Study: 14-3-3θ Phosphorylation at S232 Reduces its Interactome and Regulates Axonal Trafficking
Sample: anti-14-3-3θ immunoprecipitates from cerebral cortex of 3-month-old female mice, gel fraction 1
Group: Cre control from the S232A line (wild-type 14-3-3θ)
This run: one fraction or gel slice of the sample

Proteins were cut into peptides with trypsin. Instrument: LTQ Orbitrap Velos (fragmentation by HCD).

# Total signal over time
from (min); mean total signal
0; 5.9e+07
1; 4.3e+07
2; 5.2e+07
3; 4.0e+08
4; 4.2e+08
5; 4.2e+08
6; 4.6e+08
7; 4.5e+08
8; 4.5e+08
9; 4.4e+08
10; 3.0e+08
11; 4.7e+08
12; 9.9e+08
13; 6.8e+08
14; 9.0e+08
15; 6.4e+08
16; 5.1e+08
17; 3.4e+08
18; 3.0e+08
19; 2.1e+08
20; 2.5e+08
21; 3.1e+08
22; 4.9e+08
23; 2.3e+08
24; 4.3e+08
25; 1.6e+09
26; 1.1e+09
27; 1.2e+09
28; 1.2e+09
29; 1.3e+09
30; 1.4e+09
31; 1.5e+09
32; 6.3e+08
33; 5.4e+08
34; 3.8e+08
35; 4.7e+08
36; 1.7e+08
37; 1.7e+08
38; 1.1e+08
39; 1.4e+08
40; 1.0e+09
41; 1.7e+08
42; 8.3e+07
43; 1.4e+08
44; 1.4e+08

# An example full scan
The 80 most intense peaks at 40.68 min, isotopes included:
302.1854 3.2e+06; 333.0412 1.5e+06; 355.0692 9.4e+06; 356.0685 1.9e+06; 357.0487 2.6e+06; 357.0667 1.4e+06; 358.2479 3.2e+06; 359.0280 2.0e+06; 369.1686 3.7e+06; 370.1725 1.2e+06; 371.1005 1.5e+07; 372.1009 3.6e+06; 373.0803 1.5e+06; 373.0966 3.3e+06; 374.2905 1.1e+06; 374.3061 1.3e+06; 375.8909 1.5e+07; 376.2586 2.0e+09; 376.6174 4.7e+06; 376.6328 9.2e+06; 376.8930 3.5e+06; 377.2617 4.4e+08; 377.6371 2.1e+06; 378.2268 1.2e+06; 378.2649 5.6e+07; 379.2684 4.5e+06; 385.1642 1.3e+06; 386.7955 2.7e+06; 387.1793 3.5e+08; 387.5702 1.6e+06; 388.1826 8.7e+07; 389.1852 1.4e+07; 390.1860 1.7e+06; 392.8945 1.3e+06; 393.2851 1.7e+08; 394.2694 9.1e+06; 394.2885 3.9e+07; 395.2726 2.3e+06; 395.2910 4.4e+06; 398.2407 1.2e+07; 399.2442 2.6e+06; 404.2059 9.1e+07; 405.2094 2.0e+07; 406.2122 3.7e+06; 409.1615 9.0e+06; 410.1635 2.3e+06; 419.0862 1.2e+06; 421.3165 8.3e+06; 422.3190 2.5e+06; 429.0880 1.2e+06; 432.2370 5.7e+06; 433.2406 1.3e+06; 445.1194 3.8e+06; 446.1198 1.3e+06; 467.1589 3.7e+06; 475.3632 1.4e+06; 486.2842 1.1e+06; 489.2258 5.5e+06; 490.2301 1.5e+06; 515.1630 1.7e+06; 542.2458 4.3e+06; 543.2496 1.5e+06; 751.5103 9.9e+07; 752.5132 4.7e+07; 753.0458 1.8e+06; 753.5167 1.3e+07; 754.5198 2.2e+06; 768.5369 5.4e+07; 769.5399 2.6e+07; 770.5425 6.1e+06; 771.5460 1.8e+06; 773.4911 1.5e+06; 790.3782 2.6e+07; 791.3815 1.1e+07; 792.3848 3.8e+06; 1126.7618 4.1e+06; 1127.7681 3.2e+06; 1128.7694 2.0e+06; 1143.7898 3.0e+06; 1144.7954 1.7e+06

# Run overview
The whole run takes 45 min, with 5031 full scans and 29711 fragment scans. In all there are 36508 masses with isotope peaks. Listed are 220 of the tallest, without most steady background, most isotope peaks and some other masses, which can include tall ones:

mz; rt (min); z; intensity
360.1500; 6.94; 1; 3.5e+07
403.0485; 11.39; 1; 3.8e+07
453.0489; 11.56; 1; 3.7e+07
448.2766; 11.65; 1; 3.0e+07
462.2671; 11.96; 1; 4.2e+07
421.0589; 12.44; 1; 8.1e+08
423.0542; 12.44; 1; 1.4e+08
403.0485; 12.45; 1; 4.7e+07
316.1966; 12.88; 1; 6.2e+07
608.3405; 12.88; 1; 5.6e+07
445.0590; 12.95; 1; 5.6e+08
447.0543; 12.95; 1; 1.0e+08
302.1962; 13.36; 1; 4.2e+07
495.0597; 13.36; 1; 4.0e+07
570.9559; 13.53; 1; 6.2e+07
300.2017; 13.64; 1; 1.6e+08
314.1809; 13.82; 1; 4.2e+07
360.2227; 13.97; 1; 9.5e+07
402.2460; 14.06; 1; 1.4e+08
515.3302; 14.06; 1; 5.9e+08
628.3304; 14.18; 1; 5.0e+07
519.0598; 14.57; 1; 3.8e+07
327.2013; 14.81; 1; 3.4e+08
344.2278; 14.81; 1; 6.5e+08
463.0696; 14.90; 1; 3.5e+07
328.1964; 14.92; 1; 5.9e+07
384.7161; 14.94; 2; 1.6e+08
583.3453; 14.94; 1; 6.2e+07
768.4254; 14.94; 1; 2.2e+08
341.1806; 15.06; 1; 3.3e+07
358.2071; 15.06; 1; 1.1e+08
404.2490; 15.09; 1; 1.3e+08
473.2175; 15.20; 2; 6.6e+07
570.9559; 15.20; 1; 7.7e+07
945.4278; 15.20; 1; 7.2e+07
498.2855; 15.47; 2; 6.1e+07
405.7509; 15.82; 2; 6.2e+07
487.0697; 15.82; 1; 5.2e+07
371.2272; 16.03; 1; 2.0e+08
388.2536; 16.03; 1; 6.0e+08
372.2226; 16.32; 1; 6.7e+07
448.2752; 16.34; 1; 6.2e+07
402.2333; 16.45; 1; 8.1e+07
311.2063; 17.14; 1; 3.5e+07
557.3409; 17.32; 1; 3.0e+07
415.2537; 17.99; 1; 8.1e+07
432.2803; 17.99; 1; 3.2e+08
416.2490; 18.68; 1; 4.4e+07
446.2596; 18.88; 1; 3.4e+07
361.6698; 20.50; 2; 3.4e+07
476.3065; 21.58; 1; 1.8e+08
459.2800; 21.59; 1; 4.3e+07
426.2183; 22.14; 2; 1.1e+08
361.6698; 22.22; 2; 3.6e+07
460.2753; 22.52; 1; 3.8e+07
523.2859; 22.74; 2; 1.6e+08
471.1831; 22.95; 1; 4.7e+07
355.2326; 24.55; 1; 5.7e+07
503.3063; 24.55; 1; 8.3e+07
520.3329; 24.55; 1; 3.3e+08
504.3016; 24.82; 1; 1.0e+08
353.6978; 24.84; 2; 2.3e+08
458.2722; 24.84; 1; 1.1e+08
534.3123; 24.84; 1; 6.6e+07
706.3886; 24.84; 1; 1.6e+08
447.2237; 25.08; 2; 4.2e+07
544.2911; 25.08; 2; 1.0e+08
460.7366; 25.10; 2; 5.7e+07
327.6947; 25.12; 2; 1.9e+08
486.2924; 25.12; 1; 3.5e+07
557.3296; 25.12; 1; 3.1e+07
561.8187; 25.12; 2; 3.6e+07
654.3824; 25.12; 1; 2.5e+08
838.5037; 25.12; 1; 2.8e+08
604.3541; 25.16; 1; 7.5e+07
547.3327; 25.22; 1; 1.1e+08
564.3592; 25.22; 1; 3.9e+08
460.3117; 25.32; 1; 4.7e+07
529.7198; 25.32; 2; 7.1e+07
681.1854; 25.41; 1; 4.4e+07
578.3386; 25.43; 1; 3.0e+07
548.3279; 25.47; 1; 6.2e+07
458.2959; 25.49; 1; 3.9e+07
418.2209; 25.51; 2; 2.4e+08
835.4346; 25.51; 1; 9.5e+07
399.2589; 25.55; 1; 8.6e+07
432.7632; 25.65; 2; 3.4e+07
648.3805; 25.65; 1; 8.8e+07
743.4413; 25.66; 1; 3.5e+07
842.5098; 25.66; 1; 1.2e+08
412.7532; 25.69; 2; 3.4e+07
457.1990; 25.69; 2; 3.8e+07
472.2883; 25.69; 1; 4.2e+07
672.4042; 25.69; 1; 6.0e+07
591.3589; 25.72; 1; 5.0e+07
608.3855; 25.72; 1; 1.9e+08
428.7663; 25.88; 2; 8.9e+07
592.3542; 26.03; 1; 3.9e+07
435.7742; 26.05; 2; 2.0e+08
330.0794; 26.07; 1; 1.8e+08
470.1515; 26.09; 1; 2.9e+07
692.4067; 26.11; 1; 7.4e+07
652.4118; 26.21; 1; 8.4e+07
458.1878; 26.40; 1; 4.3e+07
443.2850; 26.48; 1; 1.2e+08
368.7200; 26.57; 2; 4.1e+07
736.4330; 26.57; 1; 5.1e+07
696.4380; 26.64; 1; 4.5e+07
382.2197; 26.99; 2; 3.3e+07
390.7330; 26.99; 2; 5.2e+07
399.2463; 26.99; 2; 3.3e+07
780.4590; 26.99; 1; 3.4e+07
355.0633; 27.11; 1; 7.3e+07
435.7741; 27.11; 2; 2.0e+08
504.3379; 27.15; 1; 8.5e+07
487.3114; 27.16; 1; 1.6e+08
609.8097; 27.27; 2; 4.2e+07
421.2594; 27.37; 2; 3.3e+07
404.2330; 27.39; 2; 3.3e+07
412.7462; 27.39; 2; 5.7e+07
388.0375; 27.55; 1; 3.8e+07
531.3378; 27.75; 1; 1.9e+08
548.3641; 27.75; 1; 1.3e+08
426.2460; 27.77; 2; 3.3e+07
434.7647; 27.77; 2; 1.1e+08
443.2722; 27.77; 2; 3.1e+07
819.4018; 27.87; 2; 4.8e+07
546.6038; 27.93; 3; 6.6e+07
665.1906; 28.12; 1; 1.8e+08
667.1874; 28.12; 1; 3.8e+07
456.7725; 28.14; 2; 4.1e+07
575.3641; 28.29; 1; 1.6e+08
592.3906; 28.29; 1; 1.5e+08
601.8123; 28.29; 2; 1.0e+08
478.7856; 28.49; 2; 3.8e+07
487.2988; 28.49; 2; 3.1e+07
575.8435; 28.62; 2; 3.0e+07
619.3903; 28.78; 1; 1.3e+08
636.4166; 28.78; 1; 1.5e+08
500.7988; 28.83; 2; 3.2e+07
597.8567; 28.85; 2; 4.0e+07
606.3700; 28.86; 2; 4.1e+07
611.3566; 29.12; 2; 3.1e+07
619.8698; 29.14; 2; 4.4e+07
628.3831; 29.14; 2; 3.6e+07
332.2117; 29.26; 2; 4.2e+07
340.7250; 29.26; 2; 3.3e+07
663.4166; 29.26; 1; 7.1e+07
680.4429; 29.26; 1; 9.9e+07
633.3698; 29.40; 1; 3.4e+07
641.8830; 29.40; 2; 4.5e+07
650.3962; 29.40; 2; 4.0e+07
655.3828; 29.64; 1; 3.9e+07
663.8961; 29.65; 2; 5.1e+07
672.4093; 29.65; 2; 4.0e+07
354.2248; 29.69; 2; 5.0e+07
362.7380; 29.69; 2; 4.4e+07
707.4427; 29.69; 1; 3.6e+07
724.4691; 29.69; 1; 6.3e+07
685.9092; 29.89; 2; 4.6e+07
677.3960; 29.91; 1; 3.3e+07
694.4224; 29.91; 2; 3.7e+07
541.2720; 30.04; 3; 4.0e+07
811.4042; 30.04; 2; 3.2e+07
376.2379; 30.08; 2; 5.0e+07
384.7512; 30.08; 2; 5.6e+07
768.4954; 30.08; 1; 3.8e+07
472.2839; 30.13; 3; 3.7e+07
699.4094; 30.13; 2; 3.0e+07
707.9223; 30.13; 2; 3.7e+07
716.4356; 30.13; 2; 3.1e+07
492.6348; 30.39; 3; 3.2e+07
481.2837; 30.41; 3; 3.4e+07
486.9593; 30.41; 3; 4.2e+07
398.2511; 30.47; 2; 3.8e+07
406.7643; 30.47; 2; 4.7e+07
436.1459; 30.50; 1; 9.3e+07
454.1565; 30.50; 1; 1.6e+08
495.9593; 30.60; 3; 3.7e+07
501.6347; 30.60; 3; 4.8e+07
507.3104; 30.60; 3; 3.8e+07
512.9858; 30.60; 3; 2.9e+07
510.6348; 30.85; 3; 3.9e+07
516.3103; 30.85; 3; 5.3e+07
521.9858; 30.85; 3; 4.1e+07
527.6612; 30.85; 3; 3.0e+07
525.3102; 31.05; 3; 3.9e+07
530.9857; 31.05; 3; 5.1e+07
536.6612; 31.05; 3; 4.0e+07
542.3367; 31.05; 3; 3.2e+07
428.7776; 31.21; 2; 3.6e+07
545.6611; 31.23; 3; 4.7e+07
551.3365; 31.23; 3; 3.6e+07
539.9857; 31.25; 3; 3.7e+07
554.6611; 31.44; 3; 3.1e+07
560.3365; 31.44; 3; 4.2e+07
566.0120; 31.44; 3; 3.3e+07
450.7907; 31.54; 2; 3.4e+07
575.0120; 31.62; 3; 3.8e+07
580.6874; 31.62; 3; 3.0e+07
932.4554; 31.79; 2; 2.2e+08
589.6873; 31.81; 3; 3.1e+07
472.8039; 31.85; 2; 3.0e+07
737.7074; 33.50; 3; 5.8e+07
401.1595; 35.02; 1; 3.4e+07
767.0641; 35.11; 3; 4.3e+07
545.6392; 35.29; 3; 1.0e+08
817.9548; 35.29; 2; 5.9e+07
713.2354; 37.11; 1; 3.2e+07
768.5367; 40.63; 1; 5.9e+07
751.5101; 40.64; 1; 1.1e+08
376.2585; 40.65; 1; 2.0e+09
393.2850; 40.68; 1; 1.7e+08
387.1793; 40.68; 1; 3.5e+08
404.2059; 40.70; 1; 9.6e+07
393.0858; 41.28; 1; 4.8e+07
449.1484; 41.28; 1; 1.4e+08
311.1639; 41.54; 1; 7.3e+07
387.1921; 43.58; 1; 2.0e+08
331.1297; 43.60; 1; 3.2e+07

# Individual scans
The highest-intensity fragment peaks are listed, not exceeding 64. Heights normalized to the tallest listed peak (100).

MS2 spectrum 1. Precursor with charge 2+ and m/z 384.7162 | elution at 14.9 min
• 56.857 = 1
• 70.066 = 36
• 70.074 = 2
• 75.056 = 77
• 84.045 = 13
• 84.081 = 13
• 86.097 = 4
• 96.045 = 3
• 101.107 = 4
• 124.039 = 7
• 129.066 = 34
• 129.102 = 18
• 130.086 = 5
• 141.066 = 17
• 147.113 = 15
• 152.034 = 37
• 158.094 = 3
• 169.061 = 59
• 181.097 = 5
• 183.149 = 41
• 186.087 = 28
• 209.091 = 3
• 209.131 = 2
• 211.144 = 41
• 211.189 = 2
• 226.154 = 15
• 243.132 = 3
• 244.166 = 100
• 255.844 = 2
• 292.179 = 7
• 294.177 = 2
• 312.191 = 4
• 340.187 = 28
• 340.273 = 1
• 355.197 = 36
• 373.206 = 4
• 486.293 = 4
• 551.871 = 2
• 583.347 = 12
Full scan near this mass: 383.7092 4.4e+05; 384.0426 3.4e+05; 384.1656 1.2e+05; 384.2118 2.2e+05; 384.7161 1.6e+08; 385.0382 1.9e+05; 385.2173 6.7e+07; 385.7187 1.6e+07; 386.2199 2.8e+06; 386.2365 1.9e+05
Peptide: GQPLEPK (0.99)
Assignments: 70.066 imm. P | 84.045 imm. E-H2O | 84.081 imm. K-NH3 | 86.097 imm. L/I | 101.107 imm. K | 129.102 y1-H2O | 130.086 y1-NH3 | 147.113 y1 | 158.094 a2 | 169.061 b2-NH3 | 183.149 PL-CO internal | 186.087 b2 | 211.144 PL internal | 226.154 y2-H2O | 243.132 LE internal | 244.166 y2 | 292.179 y5^2 | 340.187 PLE internal | 355.197 y3-H2O | 373.206 y3 | 486.293 y4 | 583.347 y5

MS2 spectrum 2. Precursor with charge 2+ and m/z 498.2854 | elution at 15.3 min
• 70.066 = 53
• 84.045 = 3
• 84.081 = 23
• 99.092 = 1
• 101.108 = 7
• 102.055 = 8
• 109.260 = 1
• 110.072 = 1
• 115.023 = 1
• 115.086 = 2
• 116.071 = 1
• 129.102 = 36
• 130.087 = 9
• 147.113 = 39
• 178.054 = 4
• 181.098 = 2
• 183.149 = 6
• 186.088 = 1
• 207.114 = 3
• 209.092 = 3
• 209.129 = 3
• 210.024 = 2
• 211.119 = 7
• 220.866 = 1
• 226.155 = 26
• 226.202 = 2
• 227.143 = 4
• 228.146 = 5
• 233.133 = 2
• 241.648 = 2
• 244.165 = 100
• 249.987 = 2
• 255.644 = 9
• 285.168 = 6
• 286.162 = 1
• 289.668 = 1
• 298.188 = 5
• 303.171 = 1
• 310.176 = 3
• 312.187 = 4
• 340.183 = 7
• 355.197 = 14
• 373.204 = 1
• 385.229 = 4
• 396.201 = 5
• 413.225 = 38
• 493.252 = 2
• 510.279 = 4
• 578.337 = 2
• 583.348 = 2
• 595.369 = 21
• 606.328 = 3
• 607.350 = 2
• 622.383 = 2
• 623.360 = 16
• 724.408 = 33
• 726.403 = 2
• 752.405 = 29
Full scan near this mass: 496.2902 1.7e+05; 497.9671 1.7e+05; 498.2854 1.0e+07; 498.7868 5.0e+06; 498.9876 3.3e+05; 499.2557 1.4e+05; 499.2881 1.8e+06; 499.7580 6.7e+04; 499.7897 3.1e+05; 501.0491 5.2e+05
Compared with scan 1, this peptide measures about 227.14 Da heavier. Shared peaks include that scan's y1, y2, y3 and y5. Shifted by that mass: scan 1's b2 to 413.225 (b4 here).
Peptide: ARGQPLEPK (0.99)
Assignments: 70.066 imm. P | 84.045 imm. E-H2O | 84.081 imm. K-NH3 | 101.108 imm. K | 102.055 imm. E | 129.102 y1-H2O | 130.087 y1-NH3 | 147.113 y1 | 186.088 GQ internal | 207.114 b4^2 | 211.119 b2-NH3 | 226.155 y2-H2O | 227.143 y2-NH3 | 228.146 b2 | 244.165 y2 | 255.644 b5^2 | 285.168 b3 | 312.187 b6^2 | 355.197 y3-H2O | 373.204 y3 | 385.229 a4 | 396.201 b4-NH3 | 413.225 b4 | 493.252 b5-NH3 | 510.279 b5 | 583.348 y5 | 595.369 a6 | 606.328 b6-NH3 | 623.360 b6 | 724.408 a7 | 752.405 b7

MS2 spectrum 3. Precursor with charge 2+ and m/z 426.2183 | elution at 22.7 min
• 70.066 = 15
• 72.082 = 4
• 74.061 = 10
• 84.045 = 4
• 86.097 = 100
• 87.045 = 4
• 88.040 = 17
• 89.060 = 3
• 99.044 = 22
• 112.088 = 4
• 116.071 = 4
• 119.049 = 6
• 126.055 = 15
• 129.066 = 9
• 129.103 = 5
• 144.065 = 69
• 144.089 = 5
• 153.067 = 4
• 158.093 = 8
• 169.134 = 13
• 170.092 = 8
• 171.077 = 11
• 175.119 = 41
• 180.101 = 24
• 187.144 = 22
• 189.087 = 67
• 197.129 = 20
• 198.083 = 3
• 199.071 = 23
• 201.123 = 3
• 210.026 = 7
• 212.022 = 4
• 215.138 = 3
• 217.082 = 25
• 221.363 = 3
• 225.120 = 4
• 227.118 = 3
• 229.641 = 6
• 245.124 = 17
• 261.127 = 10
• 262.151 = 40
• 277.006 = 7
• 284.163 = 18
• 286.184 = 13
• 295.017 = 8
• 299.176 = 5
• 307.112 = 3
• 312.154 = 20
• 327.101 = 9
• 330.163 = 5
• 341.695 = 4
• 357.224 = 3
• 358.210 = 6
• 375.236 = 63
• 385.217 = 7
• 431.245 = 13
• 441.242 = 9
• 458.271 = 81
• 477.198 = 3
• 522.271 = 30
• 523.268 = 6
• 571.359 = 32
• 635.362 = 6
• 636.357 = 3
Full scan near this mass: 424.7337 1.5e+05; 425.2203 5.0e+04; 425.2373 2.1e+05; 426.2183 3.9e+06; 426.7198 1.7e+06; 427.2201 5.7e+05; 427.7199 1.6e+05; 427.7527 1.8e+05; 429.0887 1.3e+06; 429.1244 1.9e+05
Peptide: DTLM[+15.9949]ISR (0.99)
Assignments: 74.061 imm. T | 86.097 imm. L/I | 88.040 a1 | 112.088 imm. R-NH3 | 158.093 y1-NH3 | 175.119 y1 | 187.144 TL-CO internal | 189.087 a2 | 197.129 TL-H2O internal | 199.071 b2-H2O | 201.123 IS internal | 215.138 TL internal | 217.082 b2 | 245.124 y2-NH3 | 261.127 LM[+15.9949] internal | 262.151 y2 | 312.154 b3-H2O | 330.163 b3 | 357.224 y3-H2O | 358.210 y3-NH3 | 375.236 y3 | 458.271 y4-CH4SO | 477.198 b4 | 522.271 y4 | 571.359 y5-CH4SO

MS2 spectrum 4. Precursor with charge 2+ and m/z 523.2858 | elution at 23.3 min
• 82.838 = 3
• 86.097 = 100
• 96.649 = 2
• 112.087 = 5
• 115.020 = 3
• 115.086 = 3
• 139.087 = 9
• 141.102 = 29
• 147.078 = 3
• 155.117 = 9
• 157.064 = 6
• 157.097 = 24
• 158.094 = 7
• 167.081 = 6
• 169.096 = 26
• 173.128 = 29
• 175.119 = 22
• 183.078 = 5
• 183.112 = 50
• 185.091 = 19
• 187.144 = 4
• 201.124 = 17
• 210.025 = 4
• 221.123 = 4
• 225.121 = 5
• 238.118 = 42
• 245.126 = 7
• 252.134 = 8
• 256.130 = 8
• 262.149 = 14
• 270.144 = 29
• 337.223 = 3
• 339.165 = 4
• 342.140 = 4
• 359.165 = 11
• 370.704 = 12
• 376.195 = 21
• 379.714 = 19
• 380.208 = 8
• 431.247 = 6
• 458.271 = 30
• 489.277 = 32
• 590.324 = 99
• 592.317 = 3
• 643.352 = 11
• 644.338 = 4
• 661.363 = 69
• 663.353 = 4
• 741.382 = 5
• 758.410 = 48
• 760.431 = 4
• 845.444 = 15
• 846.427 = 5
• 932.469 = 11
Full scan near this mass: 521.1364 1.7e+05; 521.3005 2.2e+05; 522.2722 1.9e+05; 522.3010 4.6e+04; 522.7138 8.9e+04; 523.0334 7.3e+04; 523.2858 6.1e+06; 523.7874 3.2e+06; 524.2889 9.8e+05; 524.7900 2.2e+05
Peptide: LSSPATLNSR (0.99)
Source protein: Trypsin (P00761, Sus scrofa), a common contaminant
Assignments: 86.097 imm. L/I | 112.087 imm. R-NH3 | 141.102 PA-CO internal | 157.097 SP-CO internal | 158.094 y1-NH3 | 167.081 SP-H2O internal | 169.096 PA internal | 173.128 a2 | 175.119 y1 | 183.112 b2-H2O | 185.091 SP internal | 201.124 b2 | 238.118 SPA-H2O internal | 245.126 y2-NH3 | 256.130 SPA internal | 262.149 y2 | 270.144 b3-H2O | 359.165 y3-NH3 | 370.704 y7-H2O^2 | 376.195 y3 | 379.714 y7^2 | 489.277 y4 | 590.324 y5 | 643.352 y6-H2O | 644.338 y6-NH3 | 661.363 y6 | 741.382 y7-NH3 | 758.410 y7 | 845.444 y8 | 932.469 y9

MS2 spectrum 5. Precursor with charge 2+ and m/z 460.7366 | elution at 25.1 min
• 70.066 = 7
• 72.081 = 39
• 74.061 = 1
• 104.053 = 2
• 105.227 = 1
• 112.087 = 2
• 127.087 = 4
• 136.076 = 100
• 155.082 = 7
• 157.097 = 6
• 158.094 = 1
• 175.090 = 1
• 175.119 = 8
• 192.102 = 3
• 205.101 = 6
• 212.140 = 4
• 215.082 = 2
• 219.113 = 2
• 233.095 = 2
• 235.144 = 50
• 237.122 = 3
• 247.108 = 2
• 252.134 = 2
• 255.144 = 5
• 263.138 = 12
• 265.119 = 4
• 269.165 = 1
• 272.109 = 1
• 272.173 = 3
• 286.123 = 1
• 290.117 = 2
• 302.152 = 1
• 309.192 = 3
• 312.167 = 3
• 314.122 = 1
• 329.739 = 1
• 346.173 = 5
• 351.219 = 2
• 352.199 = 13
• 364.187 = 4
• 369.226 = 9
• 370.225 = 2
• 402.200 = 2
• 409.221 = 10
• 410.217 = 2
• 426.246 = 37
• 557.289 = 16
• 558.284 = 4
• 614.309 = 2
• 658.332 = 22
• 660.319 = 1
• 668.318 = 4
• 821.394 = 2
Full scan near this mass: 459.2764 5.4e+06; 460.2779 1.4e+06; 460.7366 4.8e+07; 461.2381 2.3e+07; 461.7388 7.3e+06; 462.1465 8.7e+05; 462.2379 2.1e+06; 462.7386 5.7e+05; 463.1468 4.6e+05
Peptide: VYTMGPPR (0.99)
Assignments: 70.066 imm. P | 72.081 imm. V | 74.061 imm. T | 104.053 imm. M | 112.087 imm. R-NH3 | 127.087 GP-CO internal | 136.076 imm. Y | 155.082 GP internal | 158.094 y1-NH3 | 175.119 y1 | 205.101 TM-CO internal | 233.095 TM internal | 235.144 a2 | 237.122 YT-CO internal | 247.108 YT-H2O internal | 252.134 GPP internal | 255.144 y2-NH3 | 263.138 b2 | 265.119 YT internal | 272.109 TMG-H2O internal | 272.173 y2 | 286.123 MGP internal | 290.117 TMG internal | 346.173 b3-H2O | 352.199 y3-NH3 | 364.187 b3 | 369.226 y3 | 402.200 y7-H2O^2 | 409.221 y4-NH3 | 426.246 y4 | 557.289 y5 | 658.332 y6 | 821.394 y7

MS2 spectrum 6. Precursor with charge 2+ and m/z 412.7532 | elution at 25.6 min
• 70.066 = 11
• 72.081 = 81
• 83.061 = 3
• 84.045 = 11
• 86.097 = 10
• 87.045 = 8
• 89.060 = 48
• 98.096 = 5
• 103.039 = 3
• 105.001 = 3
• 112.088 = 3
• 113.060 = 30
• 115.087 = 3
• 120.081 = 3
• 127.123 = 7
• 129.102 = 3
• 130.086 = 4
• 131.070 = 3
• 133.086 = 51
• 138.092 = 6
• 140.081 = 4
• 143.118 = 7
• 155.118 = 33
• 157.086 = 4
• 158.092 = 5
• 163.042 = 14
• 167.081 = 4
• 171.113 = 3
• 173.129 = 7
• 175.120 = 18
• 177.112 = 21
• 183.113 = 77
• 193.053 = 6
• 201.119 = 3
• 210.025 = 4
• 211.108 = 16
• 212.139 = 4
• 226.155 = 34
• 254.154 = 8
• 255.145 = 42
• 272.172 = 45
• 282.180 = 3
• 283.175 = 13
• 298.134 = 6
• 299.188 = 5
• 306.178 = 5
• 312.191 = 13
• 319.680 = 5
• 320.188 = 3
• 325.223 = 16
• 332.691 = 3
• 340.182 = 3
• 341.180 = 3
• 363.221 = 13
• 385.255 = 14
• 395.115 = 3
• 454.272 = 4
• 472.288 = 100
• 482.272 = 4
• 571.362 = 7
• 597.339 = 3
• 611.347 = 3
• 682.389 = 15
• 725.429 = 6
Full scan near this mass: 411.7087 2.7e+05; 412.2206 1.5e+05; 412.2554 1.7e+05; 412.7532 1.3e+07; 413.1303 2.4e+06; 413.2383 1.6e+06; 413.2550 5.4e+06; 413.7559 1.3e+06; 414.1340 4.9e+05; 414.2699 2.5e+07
Peptide: TVAPALPR (0.80)
Source protein: Endoplasmic reticulum junction formation protein lunapark (Lnpk, Q7TQ95), if the peptide is right
Assignments: 70.066 imm. P | 72.081 imm. V | 86.097 imm. L/I | 112.088 imm. R-NH3 | 158.092 y1-NH3 | 173.129 a2 | 175.120 y1 | 183.113 b2-H2O | 254.154 b3-H2O | 255.145 y2-NH3 | 272.172 y2 | 282.180 PAL internal | 385.255 y3

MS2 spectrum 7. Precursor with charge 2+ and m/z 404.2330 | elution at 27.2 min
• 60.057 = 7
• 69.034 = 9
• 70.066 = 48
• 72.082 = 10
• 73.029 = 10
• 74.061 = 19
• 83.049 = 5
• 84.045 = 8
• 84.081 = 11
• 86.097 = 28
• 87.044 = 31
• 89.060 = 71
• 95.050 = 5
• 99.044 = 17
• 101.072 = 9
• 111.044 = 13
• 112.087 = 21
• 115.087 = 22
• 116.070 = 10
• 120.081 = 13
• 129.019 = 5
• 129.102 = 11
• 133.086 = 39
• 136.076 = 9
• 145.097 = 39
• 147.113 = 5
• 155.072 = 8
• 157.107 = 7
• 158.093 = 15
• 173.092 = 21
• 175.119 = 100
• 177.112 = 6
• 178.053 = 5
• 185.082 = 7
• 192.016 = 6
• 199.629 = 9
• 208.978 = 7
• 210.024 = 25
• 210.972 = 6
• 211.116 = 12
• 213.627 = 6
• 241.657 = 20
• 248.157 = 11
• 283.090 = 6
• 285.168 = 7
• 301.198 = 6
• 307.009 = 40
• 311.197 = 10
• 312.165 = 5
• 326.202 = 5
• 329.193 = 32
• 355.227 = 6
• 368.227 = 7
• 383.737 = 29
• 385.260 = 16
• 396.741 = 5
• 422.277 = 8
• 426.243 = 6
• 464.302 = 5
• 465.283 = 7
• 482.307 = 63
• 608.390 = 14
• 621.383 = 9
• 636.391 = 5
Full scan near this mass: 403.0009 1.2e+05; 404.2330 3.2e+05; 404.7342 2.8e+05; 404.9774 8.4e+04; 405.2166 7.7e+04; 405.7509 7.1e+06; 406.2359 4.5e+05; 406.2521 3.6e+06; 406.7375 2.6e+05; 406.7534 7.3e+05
Peptide: RQPPGPR (0.80)
Source protein: Calcium/calmodulin-dependent protein kinase kinase 2 (Camkk2, Q8C078), if the peptide is right
Assignments: 70.066 imm. P | 84.045 imm. Q-NH3 | 101.072 imm. Q | 112.087 imm. R-NH3 | 157.107 y1-H2O | 158.093 y1-NH3 | 175.119 y1 | 213.627 y4^2 | 285.168 b2 | 312.165 y3-NH3 | 329.193 y3 | 426.243 y4

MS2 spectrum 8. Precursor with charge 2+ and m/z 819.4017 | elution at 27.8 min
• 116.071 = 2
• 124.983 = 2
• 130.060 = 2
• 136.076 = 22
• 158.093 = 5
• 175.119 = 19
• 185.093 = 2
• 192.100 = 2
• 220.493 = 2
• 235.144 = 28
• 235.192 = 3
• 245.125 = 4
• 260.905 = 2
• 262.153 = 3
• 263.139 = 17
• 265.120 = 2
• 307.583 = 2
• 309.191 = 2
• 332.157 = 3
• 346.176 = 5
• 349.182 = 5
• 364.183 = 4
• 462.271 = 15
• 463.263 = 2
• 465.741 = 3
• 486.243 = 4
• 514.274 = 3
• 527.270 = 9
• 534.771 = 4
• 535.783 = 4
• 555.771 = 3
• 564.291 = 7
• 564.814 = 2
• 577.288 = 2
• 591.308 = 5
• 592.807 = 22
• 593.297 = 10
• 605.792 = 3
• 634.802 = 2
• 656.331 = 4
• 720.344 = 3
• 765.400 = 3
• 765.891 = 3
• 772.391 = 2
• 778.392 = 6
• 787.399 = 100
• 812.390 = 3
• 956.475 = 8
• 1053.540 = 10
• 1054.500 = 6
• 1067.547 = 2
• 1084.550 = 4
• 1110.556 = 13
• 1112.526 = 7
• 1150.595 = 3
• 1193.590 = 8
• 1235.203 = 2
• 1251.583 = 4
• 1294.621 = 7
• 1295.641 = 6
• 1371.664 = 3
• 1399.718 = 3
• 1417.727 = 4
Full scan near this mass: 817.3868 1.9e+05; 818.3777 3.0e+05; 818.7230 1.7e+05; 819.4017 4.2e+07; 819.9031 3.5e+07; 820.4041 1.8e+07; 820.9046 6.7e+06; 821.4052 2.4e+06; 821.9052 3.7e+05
Relative to scan 5, this peptide measures about 717.33 Da heavier. The peaks in common include that scan's b2, b3 and y1.
Peptide: VYTM[+15.9949]GPPREELSSR (0.99)
Assignments: 136.076 imm. Y | 158.093 y1-NH3 | 175.119 y1 | 235.144 a2 | 245.125 b2-H2O | 262.153 y2 | 263.139 b2 | 332.157 y3-NH3 | 346.176 b3-H2O | 349.182 y3 | 364.183 b3 | 462.271 y4 | 527.270 y9-NH3^2 | 535.783 y9^2 | 555.771 y10-NH3^2 | 564.291 y10^2 | 591.308 y5 | 720.344 y6 | 787.399 p-CH4SO^2 | 956.475 y8-NH3 | 1053.540 y9-NH3 | 1110.556 y10-NH3

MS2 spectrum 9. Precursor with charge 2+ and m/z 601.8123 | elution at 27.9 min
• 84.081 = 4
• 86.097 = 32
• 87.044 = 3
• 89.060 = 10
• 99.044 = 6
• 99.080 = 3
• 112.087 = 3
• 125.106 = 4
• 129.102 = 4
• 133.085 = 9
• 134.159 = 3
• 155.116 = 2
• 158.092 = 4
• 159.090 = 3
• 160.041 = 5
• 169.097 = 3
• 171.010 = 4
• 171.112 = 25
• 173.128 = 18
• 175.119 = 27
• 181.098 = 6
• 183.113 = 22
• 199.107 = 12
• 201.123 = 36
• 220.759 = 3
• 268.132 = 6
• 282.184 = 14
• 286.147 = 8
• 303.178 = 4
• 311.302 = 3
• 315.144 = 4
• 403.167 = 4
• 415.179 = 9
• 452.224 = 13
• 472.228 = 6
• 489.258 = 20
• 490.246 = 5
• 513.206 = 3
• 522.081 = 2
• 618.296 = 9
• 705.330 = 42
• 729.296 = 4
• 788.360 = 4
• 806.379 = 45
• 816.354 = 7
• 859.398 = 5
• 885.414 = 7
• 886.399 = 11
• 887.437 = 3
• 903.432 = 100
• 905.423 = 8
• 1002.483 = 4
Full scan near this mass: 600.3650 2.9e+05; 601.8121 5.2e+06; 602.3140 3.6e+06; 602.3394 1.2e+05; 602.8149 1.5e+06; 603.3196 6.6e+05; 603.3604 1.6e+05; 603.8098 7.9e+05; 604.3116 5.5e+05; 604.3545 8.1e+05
Peptide: LSVPTSEWQR (0.99)
Assignments: 86.097 imm. L/I | 112.087 imm. R-NH3 | 158.092 y1-NH3 | 159.090 imm. W | 171.112 PT-CO internal | 173.128 a2 | 175.119 y1 | 181.098 PT-H2O internal | 183.113 b2-H2O | 199.107 PT internal | 201.123 b2 | 282.184 b3-H2O | 286.147 y2-NH3 | 303.178 y2 | 315.144 WQ internal | 452.224 y7^2 | 472.228 y3-NH3 | 489.258 y3 | 618.296 y4 | 705.330 y5 | 788.360 y6-H2O | 806.379 y6 | 885.414 y7-H2O | 886.399 y7-NH3 | 903.432 y7

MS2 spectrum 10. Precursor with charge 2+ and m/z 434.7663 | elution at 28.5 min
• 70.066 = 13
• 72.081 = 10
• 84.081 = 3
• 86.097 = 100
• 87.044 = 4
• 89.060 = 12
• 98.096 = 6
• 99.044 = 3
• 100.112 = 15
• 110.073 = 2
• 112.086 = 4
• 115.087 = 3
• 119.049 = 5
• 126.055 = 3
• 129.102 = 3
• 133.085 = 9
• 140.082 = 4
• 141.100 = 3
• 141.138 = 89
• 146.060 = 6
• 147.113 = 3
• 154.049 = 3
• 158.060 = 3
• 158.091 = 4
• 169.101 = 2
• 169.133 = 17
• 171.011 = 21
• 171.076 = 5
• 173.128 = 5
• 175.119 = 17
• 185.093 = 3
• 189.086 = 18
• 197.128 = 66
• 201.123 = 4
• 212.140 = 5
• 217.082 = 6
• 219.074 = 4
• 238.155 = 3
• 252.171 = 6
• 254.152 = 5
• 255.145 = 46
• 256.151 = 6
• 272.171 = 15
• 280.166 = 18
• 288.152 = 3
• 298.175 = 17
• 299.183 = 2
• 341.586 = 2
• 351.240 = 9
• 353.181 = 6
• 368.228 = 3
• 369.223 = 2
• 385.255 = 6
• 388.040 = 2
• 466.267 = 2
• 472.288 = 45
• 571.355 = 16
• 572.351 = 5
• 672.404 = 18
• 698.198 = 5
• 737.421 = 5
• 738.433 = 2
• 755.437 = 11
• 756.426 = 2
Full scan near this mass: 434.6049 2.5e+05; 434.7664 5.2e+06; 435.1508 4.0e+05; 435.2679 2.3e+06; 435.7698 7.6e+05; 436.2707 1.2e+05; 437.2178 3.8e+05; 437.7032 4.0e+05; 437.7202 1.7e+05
Peptide: LSPVISPR (0.65); LSPVSIPR (0.35)
The order of two neighbouring residues is in doubt.
Source protein: Phosphodiesterase (Pde4d, F6QFD1), if the peptide is right
Assignments (first sequence): 70.066 imm. P | 72.081 imm. V | 86.097 imm. L/I | 112.086 imm. R-NH3 | 158.091 y1-NH3 | 169.133 PV-CO internal | 173.128 a2 | 175.119 y1 | 185.093 SP internal | 197.128 PV internal | 201.123 b2 | 255.145 y2-NH3 | 272.171 y2 | 280.166 b3-H2O | 298.175 b3 | 472.288 y4 | 571.355 y5 | 737.421 y7-H2O | 755.437 y7

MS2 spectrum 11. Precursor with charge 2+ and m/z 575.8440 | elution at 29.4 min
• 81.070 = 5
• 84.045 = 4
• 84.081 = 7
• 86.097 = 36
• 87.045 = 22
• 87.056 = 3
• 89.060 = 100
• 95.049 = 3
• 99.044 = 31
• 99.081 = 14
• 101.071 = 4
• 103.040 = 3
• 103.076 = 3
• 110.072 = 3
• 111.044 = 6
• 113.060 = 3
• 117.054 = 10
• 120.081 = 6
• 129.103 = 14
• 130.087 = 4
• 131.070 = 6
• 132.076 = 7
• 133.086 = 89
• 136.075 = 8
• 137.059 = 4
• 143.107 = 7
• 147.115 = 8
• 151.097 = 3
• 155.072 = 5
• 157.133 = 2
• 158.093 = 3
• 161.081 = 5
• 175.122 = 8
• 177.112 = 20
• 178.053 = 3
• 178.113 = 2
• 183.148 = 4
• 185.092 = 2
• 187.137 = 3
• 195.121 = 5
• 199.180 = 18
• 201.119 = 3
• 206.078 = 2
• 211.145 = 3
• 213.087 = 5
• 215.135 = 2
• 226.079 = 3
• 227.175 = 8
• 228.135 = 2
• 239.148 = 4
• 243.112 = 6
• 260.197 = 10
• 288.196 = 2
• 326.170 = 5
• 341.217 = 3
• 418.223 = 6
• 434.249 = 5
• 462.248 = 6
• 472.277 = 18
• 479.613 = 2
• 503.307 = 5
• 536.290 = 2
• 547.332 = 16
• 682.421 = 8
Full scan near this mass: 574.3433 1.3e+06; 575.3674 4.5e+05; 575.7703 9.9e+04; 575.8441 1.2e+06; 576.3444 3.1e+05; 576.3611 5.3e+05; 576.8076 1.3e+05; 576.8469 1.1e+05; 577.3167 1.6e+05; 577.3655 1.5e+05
Peptide: LINQPLPDLK (0.95)
Source protein: Microtubule-associated protein 2 (Map2, P20357)
Assignments: 84.045 imm. Q-NH3 | 84.081 imm. K-NH3 | 86.097 imm. L/I | 87.056 imm. N | 101.071 imm. Q | 129.103 y1-H2O | 130.087 y1-NH3 | 147.115 y1 | 199.180 a2 | 227.175 b2 | 260.197 y2 | 341.217 b3 | 472.277 y4 | 682.421 y6

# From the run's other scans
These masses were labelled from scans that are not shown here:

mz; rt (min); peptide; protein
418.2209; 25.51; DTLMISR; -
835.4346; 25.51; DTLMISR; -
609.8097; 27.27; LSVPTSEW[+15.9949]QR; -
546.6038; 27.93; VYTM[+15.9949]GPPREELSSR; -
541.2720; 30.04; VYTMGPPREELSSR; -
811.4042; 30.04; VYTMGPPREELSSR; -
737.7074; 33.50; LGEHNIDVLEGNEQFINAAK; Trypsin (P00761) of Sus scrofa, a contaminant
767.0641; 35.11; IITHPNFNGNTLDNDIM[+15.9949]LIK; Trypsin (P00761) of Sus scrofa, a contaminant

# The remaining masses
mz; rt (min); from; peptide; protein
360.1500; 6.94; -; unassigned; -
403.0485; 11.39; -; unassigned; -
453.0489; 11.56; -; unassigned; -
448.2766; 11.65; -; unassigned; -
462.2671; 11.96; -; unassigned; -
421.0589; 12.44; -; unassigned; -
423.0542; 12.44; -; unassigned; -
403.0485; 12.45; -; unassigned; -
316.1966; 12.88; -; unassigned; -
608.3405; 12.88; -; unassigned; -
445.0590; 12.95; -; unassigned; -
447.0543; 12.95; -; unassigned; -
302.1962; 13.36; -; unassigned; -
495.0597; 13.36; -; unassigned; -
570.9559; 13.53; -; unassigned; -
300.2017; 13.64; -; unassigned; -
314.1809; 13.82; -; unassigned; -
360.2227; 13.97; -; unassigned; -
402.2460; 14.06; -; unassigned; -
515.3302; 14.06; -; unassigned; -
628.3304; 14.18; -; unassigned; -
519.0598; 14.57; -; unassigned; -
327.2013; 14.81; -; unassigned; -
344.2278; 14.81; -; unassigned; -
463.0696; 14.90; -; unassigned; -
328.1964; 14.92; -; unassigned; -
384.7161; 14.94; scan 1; GQPLEPK; -
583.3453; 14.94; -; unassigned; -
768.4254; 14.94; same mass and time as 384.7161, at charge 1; GQPLEPK; -
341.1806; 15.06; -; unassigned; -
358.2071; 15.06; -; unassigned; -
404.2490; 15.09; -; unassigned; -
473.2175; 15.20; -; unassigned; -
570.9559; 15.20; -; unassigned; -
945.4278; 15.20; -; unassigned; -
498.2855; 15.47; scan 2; ARGQPLEPK; -
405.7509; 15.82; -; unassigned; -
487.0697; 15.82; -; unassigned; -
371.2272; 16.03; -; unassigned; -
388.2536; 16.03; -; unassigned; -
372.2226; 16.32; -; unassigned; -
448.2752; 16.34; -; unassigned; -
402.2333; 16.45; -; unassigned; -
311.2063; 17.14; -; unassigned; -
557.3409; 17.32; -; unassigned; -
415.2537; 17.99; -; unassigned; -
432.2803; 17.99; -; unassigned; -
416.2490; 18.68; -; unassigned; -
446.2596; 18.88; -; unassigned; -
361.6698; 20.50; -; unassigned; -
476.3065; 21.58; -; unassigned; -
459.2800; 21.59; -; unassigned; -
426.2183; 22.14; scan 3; DTLM[+15.9949]ISR; -
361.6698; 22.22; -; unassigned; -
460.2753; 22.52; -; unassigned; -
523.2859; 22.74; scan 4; LSSPATLNSR; Trypsin (P00761) of Sus scrofa, a contaminant
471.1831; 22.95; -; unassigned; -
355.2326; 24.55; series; probably a PEG-type polymer or detergent, one of a series 44.026 Da apart in neutral mass; -
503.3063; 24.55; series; probably a PEG-type polymer or detergent, one of a series 44.026 Da apart in neutral mass; -
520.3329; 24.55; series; probably a PEG-type polymer or detergent, one of a series 44.026 Da apart in neutral mass; -
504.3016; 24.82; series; probably a PEG-type polymer or detergent, one of a series 44.026 Da apart in neutral mass; -
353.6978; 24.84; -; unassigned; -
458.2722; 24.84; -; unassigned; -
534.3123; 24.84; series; probably a PEG-type polymer or detergent, one of a series 44.026 Da apart in neutral mass; -
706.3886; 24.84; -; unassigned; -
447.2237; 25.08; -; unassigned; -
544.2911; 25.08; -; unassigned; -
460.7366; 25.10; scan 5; VYTMGPPR; -
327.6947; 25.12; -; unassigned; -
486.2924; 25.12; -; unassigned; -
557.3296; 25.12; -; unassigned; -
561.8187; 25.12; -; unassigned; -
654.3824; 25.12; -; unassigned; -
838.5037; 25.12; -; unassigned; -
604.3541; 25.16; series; probably a PEG-type polymer or detergent, one of a series 44.026 Da apart in neutral mass; -
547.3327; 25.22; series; probably a PEG-type polymer or detergent, one of a series 44.026 Da apart in neutral mass; -
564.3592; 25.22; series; probably a PEG-type polymer or detergent, one of a series 44.026 Da apart in neutral mass; -
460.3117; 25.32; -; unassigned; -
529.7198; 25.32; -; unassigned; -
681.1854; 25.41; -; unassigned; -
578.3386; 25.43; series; probably a PEG-type polymer or detergent, one of a series 44.026 Da apart in neutral mass; -
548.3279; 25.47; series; probably a PEG-type polymer or detergent, one of a series 44.026 Da apart in neutral mass; -
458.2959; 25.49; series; probably a PEG-type polymer or detergent, one of a series 44.026 Da apart in neutral mass; -
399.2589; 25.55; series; probably a PEG-type polymer or detergent, one of a series 44.026 Da apart in neutral mass; -
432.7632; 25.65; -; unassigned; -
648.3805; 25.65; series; probably a PEG-type polymer or detergent, one of a series 44.026 Da apart in neutral mass; -
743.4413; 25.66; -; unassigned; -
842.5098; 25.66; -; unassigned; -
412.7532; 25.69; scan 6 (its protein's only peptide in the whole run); TVAPALPR (uncertain); Lnpk, if the peptide is right (rests on one peptide)
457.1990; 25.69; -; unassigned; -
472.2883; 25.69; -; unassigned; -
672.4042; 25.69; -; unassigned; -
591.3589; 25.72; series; probably a PEG-type polymer or detergent, one of a series 44.026 Da apart in neutral mass; -
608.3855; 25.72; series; probably a PEG-type polymer or detergent, one of a series 44.026 Da apart in neutral mass; -
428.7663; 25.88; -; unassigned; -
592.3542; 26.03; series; probably a PEG-type polymer or detergent, one of a series 44.026 Da apart in neutral mass; -
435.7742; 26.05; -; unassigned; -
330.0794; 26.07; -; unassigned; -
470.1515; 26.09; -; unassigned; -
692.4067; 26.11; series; probably a PEG-type polymer or detergent, one of a series 44.026 Da apart in neutral mass; -
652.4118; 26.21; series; probably a PEG-type polymer or detergent, one of a series 44.026 Da apart in neutral mass; -
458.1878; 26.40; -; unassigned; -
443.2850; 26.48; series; probably a PEG-type polymer or detergent, one of a series 44.026 Da apart in neutral mass; -
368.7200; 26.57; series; probably a PEG-type polymer or detergent, one of a series 44.026 Da apart in neutral mass; -
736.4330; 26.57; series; probably a PEG-type polymer or detergent, one of a series 44.026 Da apart in neutral mass; -
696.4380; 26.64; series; probably a PEG-type polymer or detergent, one of a series 44.026 Da apart in neutral mass; -
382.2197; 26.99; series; probably a PEG-type polymer or detergent, one of a series 44.026 Da apart in neutral mass; -
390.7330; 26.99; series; probably a PEG-type polymer or detergent, one of a series 44.026 Da apart in neutral mass; -
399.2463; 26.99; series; probably a PEG-type polymer or detergent, one of a series 44.026 Da apart in neutral mass; -
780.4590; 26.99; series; probably a PEG-type polymer or detergent, one of a series 44.026 Da apart in neutral mass; -
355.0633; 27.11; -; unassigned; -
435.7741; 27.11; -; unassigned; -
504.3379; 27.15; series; probably a PEG-type polymer or detergent, one of a series 44.026 Da apart in neutral mass; -
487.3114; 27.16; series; probably a PEG-type polymer or detergent, one of a series 44.026 Da apart in neutral mass; -
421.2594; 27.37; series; probably a PEG-type polymer or detergent, one of a series 44.026 Da apart in neutral mass; -
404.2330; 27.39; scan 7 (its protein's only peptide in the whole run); RQPPGPR (uncertain); Camkk2, if the peptide is right (rests on one peptide)
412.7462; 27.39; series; probably a PEG-type polymer or detergent, one of a series 44.026 Da apart in neutral mass; -
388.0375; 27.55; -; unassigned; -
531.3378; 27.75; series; probably a PEG-type polymer or detergent, one of a series 44.026 Da apart in neutral mass; -
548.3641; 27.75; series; probably a PEG-type polymer or detergent, one of a series 44.026 Da apart in neutral mass; -
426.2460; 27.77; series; probably a PEG-type polymer or detergent, one of a series 44.026 Da apart in neutral mass; -
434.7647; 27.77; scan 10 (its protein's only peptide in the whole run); LSPVISPR (uncertain); Pde4d, if the peptide is right (rests on one peptide)
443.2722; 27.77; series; probably a PEG-type polymer or detergent, one of a series 44.026 Da apart in neutral mass; -
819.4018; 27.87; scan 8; VYTM[+15.9949]GPPREELSSR; -
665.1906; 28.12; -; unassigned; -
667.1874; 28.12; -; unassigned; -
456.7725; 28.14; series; probably a PEG-type polymer or detergent, one of a series 44.026 Da apart in neutral mass; -
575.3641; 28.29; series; probably a PEG-type polymer or detergent, one of a series 44.026 Da apart in neutral mass; -
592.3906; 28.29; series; probably a PEG-type polymer or detergent, one of a series 44.026 Da apart in neutral mass; -
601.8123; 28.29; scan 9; LSVPTSEWQR; -
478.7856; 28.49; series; probably a PEG-type polymer or detergent, one of a series 44.026 Da apart in neutral mass; -
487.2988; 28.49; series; probably a PEG-type polymer or detergent, one of a series 44.026 Da apart in neutral mass; -
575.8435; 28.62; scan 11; LINQPLPDLK; Map2
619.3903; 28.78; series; probably a PEG-type polymer or detergent, one of a series 44.026 Da apart in neutral mass; -
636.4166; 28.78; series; probably a PEG-type polymer or detergent, one of a series 44.026 Da apart in neutral mass; -
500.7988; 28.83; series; probably a PEG-type polymer or detergent, one of a series 44.026 Da apart in neutral mass; -
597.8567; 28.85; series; probably a PEG-type polymer or detergent, one of a series 44.026 Da apart in neutral mass; -
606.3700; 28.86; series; probably a PEG-type polymer or detergent, one of a series 44.026 Da apart in neutral mass; -
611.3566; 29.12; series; probably a PEG-type polymer or detergent, one of a series 44.026 Da apart in neutral mass; -
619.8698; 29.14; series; probably a PEG-type polymer or detergent, one of a series 44.026 Da apart in neutral mass; -
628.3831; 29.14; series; probably a PEG-type polymer or detergent, one of a series 44.026 Da apart in neutral mass; -
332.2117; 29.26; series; probably a PEG-type polymer or detergent, one of a series 44.026 Da apart in neutral mass; -
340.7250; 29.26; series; probably a PEG-type polymer or detergent, one of a series 44.026 Da apart in neutral mass; -
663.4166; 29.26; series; probably a PEG-type polymer or detergent, one of a series 44.026 Da apart in neutral mass; -
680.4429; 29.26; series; probably a PEG-type polymer or detergent, one of a series 44.026 Da apart in neutral mass; -
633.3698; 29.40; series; probably a PEG-type polymer or detergent, one of a series 44.026 Da apart in neutral mass; -
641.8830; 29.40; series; probably a PEG-type polymer or detergent, one of a series 44.026 Da apart in neutral mass; -
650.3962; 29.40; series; probably a PEG-type polymer or detergent, one of a series 44.026 Da apart in neutral mass; -
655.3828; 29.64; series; probably a PEG-type polymer or detergent, one of a series 44.026 Da apart in neutral mass; -
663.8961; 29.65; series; probably a PEG-type polymer or detergent, one of a series 44.026 Da apart in neutral mass; -
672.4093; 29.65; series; probably a PEG-type polymer or detergent, one of a series 44.026 Da apart in neutral mass; -
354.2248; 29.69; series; probably a PEG-type polymer or detergent, one of a series 44.026 Da apart in neutral mass; -
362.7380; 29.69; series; probably a PEG-type polymer or detergent, one of a series 44.026 Da apart in neutral mass; -
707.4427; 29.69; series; probably a PEG-type polymer or detergent, one of a series 44.026 Da apart in neutral mass; -
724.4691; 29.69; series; probably a PEG-type polymer or detergent, one of a series 44.026 Da apart in neutral mass; -
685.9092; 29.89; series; probably a PEG-type polymer or detergent, one of a series 44.026 Da apart in neutral mass; -
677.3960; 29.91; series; probably a PEG-type polymer or detergent, one of a series 44.026 Da apart in neutral mass; -
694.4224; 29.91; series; probably a PEG-type polymer or detergent, one of a series 44.026 Da apart in neutral mass; -
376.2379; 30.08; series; probably a PEG-type polymer or detergent, one of a series 44.026 Da apart in neutral mass; -
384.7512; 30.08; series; probably a PEG-type polymer or detergent, one of a series 44.026 Da apart in neutral mass; -
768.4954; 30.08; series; probably a PEG-type polymer or detergent, one of a series 44.026 Da apart in neutral mass; -
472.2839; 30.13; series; probably a PEG-type polymer or detergent, one of a series 44.026 Da apart in neutral mass; -
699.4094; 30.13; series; probably a PEG-type polymer or detergent, one of a series 44.026 Da apart in neutral mass; -
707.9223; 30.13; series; probably a PEG-type polymer or detergent, one of a series 44.026 Da apart in neutral mass; -
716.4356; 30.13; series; probably a PEG-type polymer or detergent, one of a series 44.026 Da apart in neutral mass; -
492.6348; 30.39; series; probably a PEG-type polymer or detergent, one of a series 44.026 Da apart in neutral mass; -
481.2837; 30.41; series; probably a PEG-type polymer or detergent, one of a series 44.026 Da apart in neutral mass; -
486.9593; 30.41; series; probably a PEG-type polymer or detergent, one of a series 44.026 Da apart in neutral mass; -
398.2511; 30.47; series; probably a PEG-type polymer or detergent, one of a series 44.026 Da apart in neutral mass; -
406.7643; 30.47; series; probably a PEG-type polymer or detergent, one of a series 44.026 Da apart in neutral mass; -
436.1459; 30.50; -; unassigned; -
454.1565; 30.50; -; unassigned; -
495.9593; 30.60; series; probably a PEG-type polymer or detergent, one of a series 44.026 Da apart in neutral mass; -
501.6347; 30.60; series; probably a PEG-type polymer or detergent, one of a series 44.026 Da apart in neutral mass; -
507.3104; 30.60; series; probably a PEG-type polymer or detergent, one of a series 44.026 Da apart in neutral mass; -
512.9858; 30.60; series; probably a PEG-type polymer or detergent, one of a series 44.026 Da apart in neutral mass; -
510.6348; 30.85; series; probably a PEG-type polymer or detergent, one of a series 44.026 Da apart in neutral mass; -
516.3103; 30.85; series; probably a PEG-type polymer or detergent, one of a series 44.026 Da apart in neutral mass; -
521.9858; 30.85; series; probably a PEG-type polymer or detergent, one of a series 44.026 Da apart in neutral mass; -
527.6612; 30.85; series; probably a PEG-type polymer or detergent, one of a series 44.026 Da apart in neutral mass; -
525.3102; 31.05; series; probably a PEG-type polymer or detergent, one of a series 44.026 Da apart in neutral mass; -
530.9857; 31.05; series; probably a PEG-type polymer or detergent, one of a series 44.026 Da apart in neutral mass; -
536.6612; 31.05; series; probably a PEG-type polymer or detergent, one of a series 44.026 Da apart in neutral mass; -
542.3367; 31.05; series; probably a PEG-type polymer or detergent, one of a series 44.026 Da apart in neutral mass; -
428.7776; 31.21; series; probably a PEG-type polymer or detergent, one of a series 44.026 Da apart in neutral mass; -
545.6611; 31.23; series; probably a PEG-type polymer or detergent, one of a series 44.026 Da apart in neutral mass; -
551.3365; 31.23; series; probably a PEG-type polymer or detergent, one of a series 44.026 Da apart in neutral mass; -
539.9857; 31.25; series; probably a PEG-type polymer or detergent, one of a series 44.026 Da apart in neutral mass; -
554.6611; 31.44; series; probably a PEG-type polymer or detergent, one of a series 44.026 Da apart in neutral mass; -
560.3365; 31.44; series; probably a PEG-type polymer or detergent, one of a series 44.026 Da apart in neutral mass; -
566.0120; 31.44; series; probably a PEG-type polymer or detergent, one of a series 44.026 Da apart in neutral mass; -
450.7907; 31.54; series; probably a PEG-type polymer or detergent, one of a series 44.026 Da apart in neutral mass; -
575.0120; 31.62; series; probably a PEG-type polymer or detergent, one of a series 44.026 Da apart in neutral mass; -
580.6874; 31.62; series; probably a PEG-type polymer or detergent, one of a series 44.026 Da apart in neutral mass; -
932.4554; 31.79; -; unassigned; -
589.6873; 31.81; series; probably a PEG-type polymer or detergent, one of a series 44.026 Da apart in neutral mass; -
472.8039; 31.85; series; probably a PEG-type polymer or detergent, one of a series 44.026 Da apart in neutral mass; -
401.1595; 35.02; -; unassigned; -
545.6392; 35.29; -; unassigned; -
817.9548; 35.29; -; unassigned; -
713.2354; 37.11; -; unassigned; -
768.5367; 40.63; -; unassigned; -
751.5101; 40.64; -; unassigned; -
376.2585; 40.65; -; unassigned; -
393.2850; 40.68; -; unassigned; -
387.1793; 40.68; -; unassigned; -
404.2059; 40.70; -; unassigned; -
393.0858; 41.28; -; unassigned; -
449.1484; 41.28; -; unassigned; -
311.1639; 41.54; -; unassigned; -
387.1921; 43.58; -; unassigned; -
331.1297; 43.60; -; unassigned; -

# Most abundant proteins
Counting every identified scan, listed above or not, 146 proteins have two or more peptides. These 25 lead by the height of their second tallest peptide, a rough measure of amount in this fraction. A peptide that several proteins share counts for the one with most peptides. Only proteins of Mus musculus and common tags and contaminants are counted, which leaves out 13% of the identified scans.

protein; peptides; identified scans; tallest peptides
Trypsin (P00761, Sus scrofa), a common contaminant; 17; 136; 7.1e+08 1.6e+08 5.8e+07
Myosin-10 (Myh10, Q61879); 69; 174; 7.8e+06 7.7e+06 4.2e+06
Spectrin alpha chain, non-erythrocytic 1 (Sptan1, P16546); 79; 163; 6.7e+06 5.8e+06 3.6e+06
Sodium/potassium-transporting ATPase subunit alpha-3 (Atp1a3, Q6PIC6); 35; 117; 1.1e+07 5.8e+06 4.1e+06
Keratin, type I cytoskeletal 10 (KRT10, P13645, Homo sapiens), a common contaminant; 18; 48; 7.8e+06 5.1e+06 2.0e+06
SRC kinase signaling inhibitor 1 (Srcin1, Q9QWI6); 54; 149; 5.4e+06 4.9e+06 4.8e+06
Keratin, type II cytoskeletal 1 (KRT1, P04264, Homo sapiens), a common contaminant; 21; 62; 4.8e+06 4.5e+06 4.4e+06
Leucine-rich glioma-inactivated protein 1 (Lgi1, Q9JIA1); 14; 35; 1.9e+07 4.5e+06 2.6e+06
Immunoglobulin heavy constant gamma 2B (Ighg2b, P01867); 7; 19; 5.4e+06 4.4e+06 1.9e+06
Dihydropyrimidinase-related protein 2 (Dpysl2, O08553); 18; 62; 6.9e+06 4.2e+06 2.6e+06
Potassium/sodium hyperpolarization-activated cyclic nucleotide-gated channel 2 (Hcn2, O88703); 9; 16; 6.5e+06 3.9e+06 2.5e+06
Heat shock cognate 71 kDa protein (Hspa8, P63017); 23; 75; 5.5e+06 3.7e+06 3.6e+06
Calcium/calmodulin-dependent protein kinase type II subunit alpha (Camk2a, P11798); 15; 38; 4.7e+06 3.3e+06 2.5e+06
14-3-3 protein theta (Ywhaq, P68254); 8; 18; 3.7e+06 3.2e+06 3.2e+06
Syntaxin-binding protein 1 (Stxbp1, O08599); 4; 8; 4.7e+06 3.1e+06 1.2e+06
Ubiquitin-ribosomal protein eS31 fusion protein (Rps27a, P62983) (or a close relative); 4; 5; 3.4e+06 3.1e+06 3.4e+05
Kinesin heavy chain isoform 5C (Kif5c, P28738); 14; 18; 4.7e+06 2.8e+06 1.5e+06
Microtubule-associated protein 2 (Map2, P20357); 9; 13; 3.0e+07 2.8e+06 1.5e+06
Clathrin heavy chain 1 (Cltc, Q68FD5); 27; 50; 3.5e+06 2.7e+06 2.2e+06
Tubulin alpha-1A chain (Tuba1a, P68369) (or a close relative); 7; 18; 2.6e+06 2.4e+06 7.5e+05
Sodium/potassium-transporting ATPase subunit alpha-1 (Atp1a1, Q8VDN2); 9; 13; 2.4e+06 2.4e+06 2.3e+06
Spectrin beta chain, non-erythrocytic 1 (Sptbn1, Q62261); 49; 97; 1.1e+07 2.3e+06 2.3e+06
Disintegrin and metalloproteinase domain-containing protein 22 (Adam22, Q9R1V6); 15; 35; 4.4e+06 2.3e+06 2.1e+06
Keratin, type I cytoskeletal 9 (KRT9, P35527, Homo sapiens), a common contaminant; 13; 28; 2.3e+06 2.1e+06 1.6e+06
V-type proton ATPase catalytic subunit A (Atp6v1a, P50516); 4; 5; 2.8e+06 2.1e+06 6.5e+05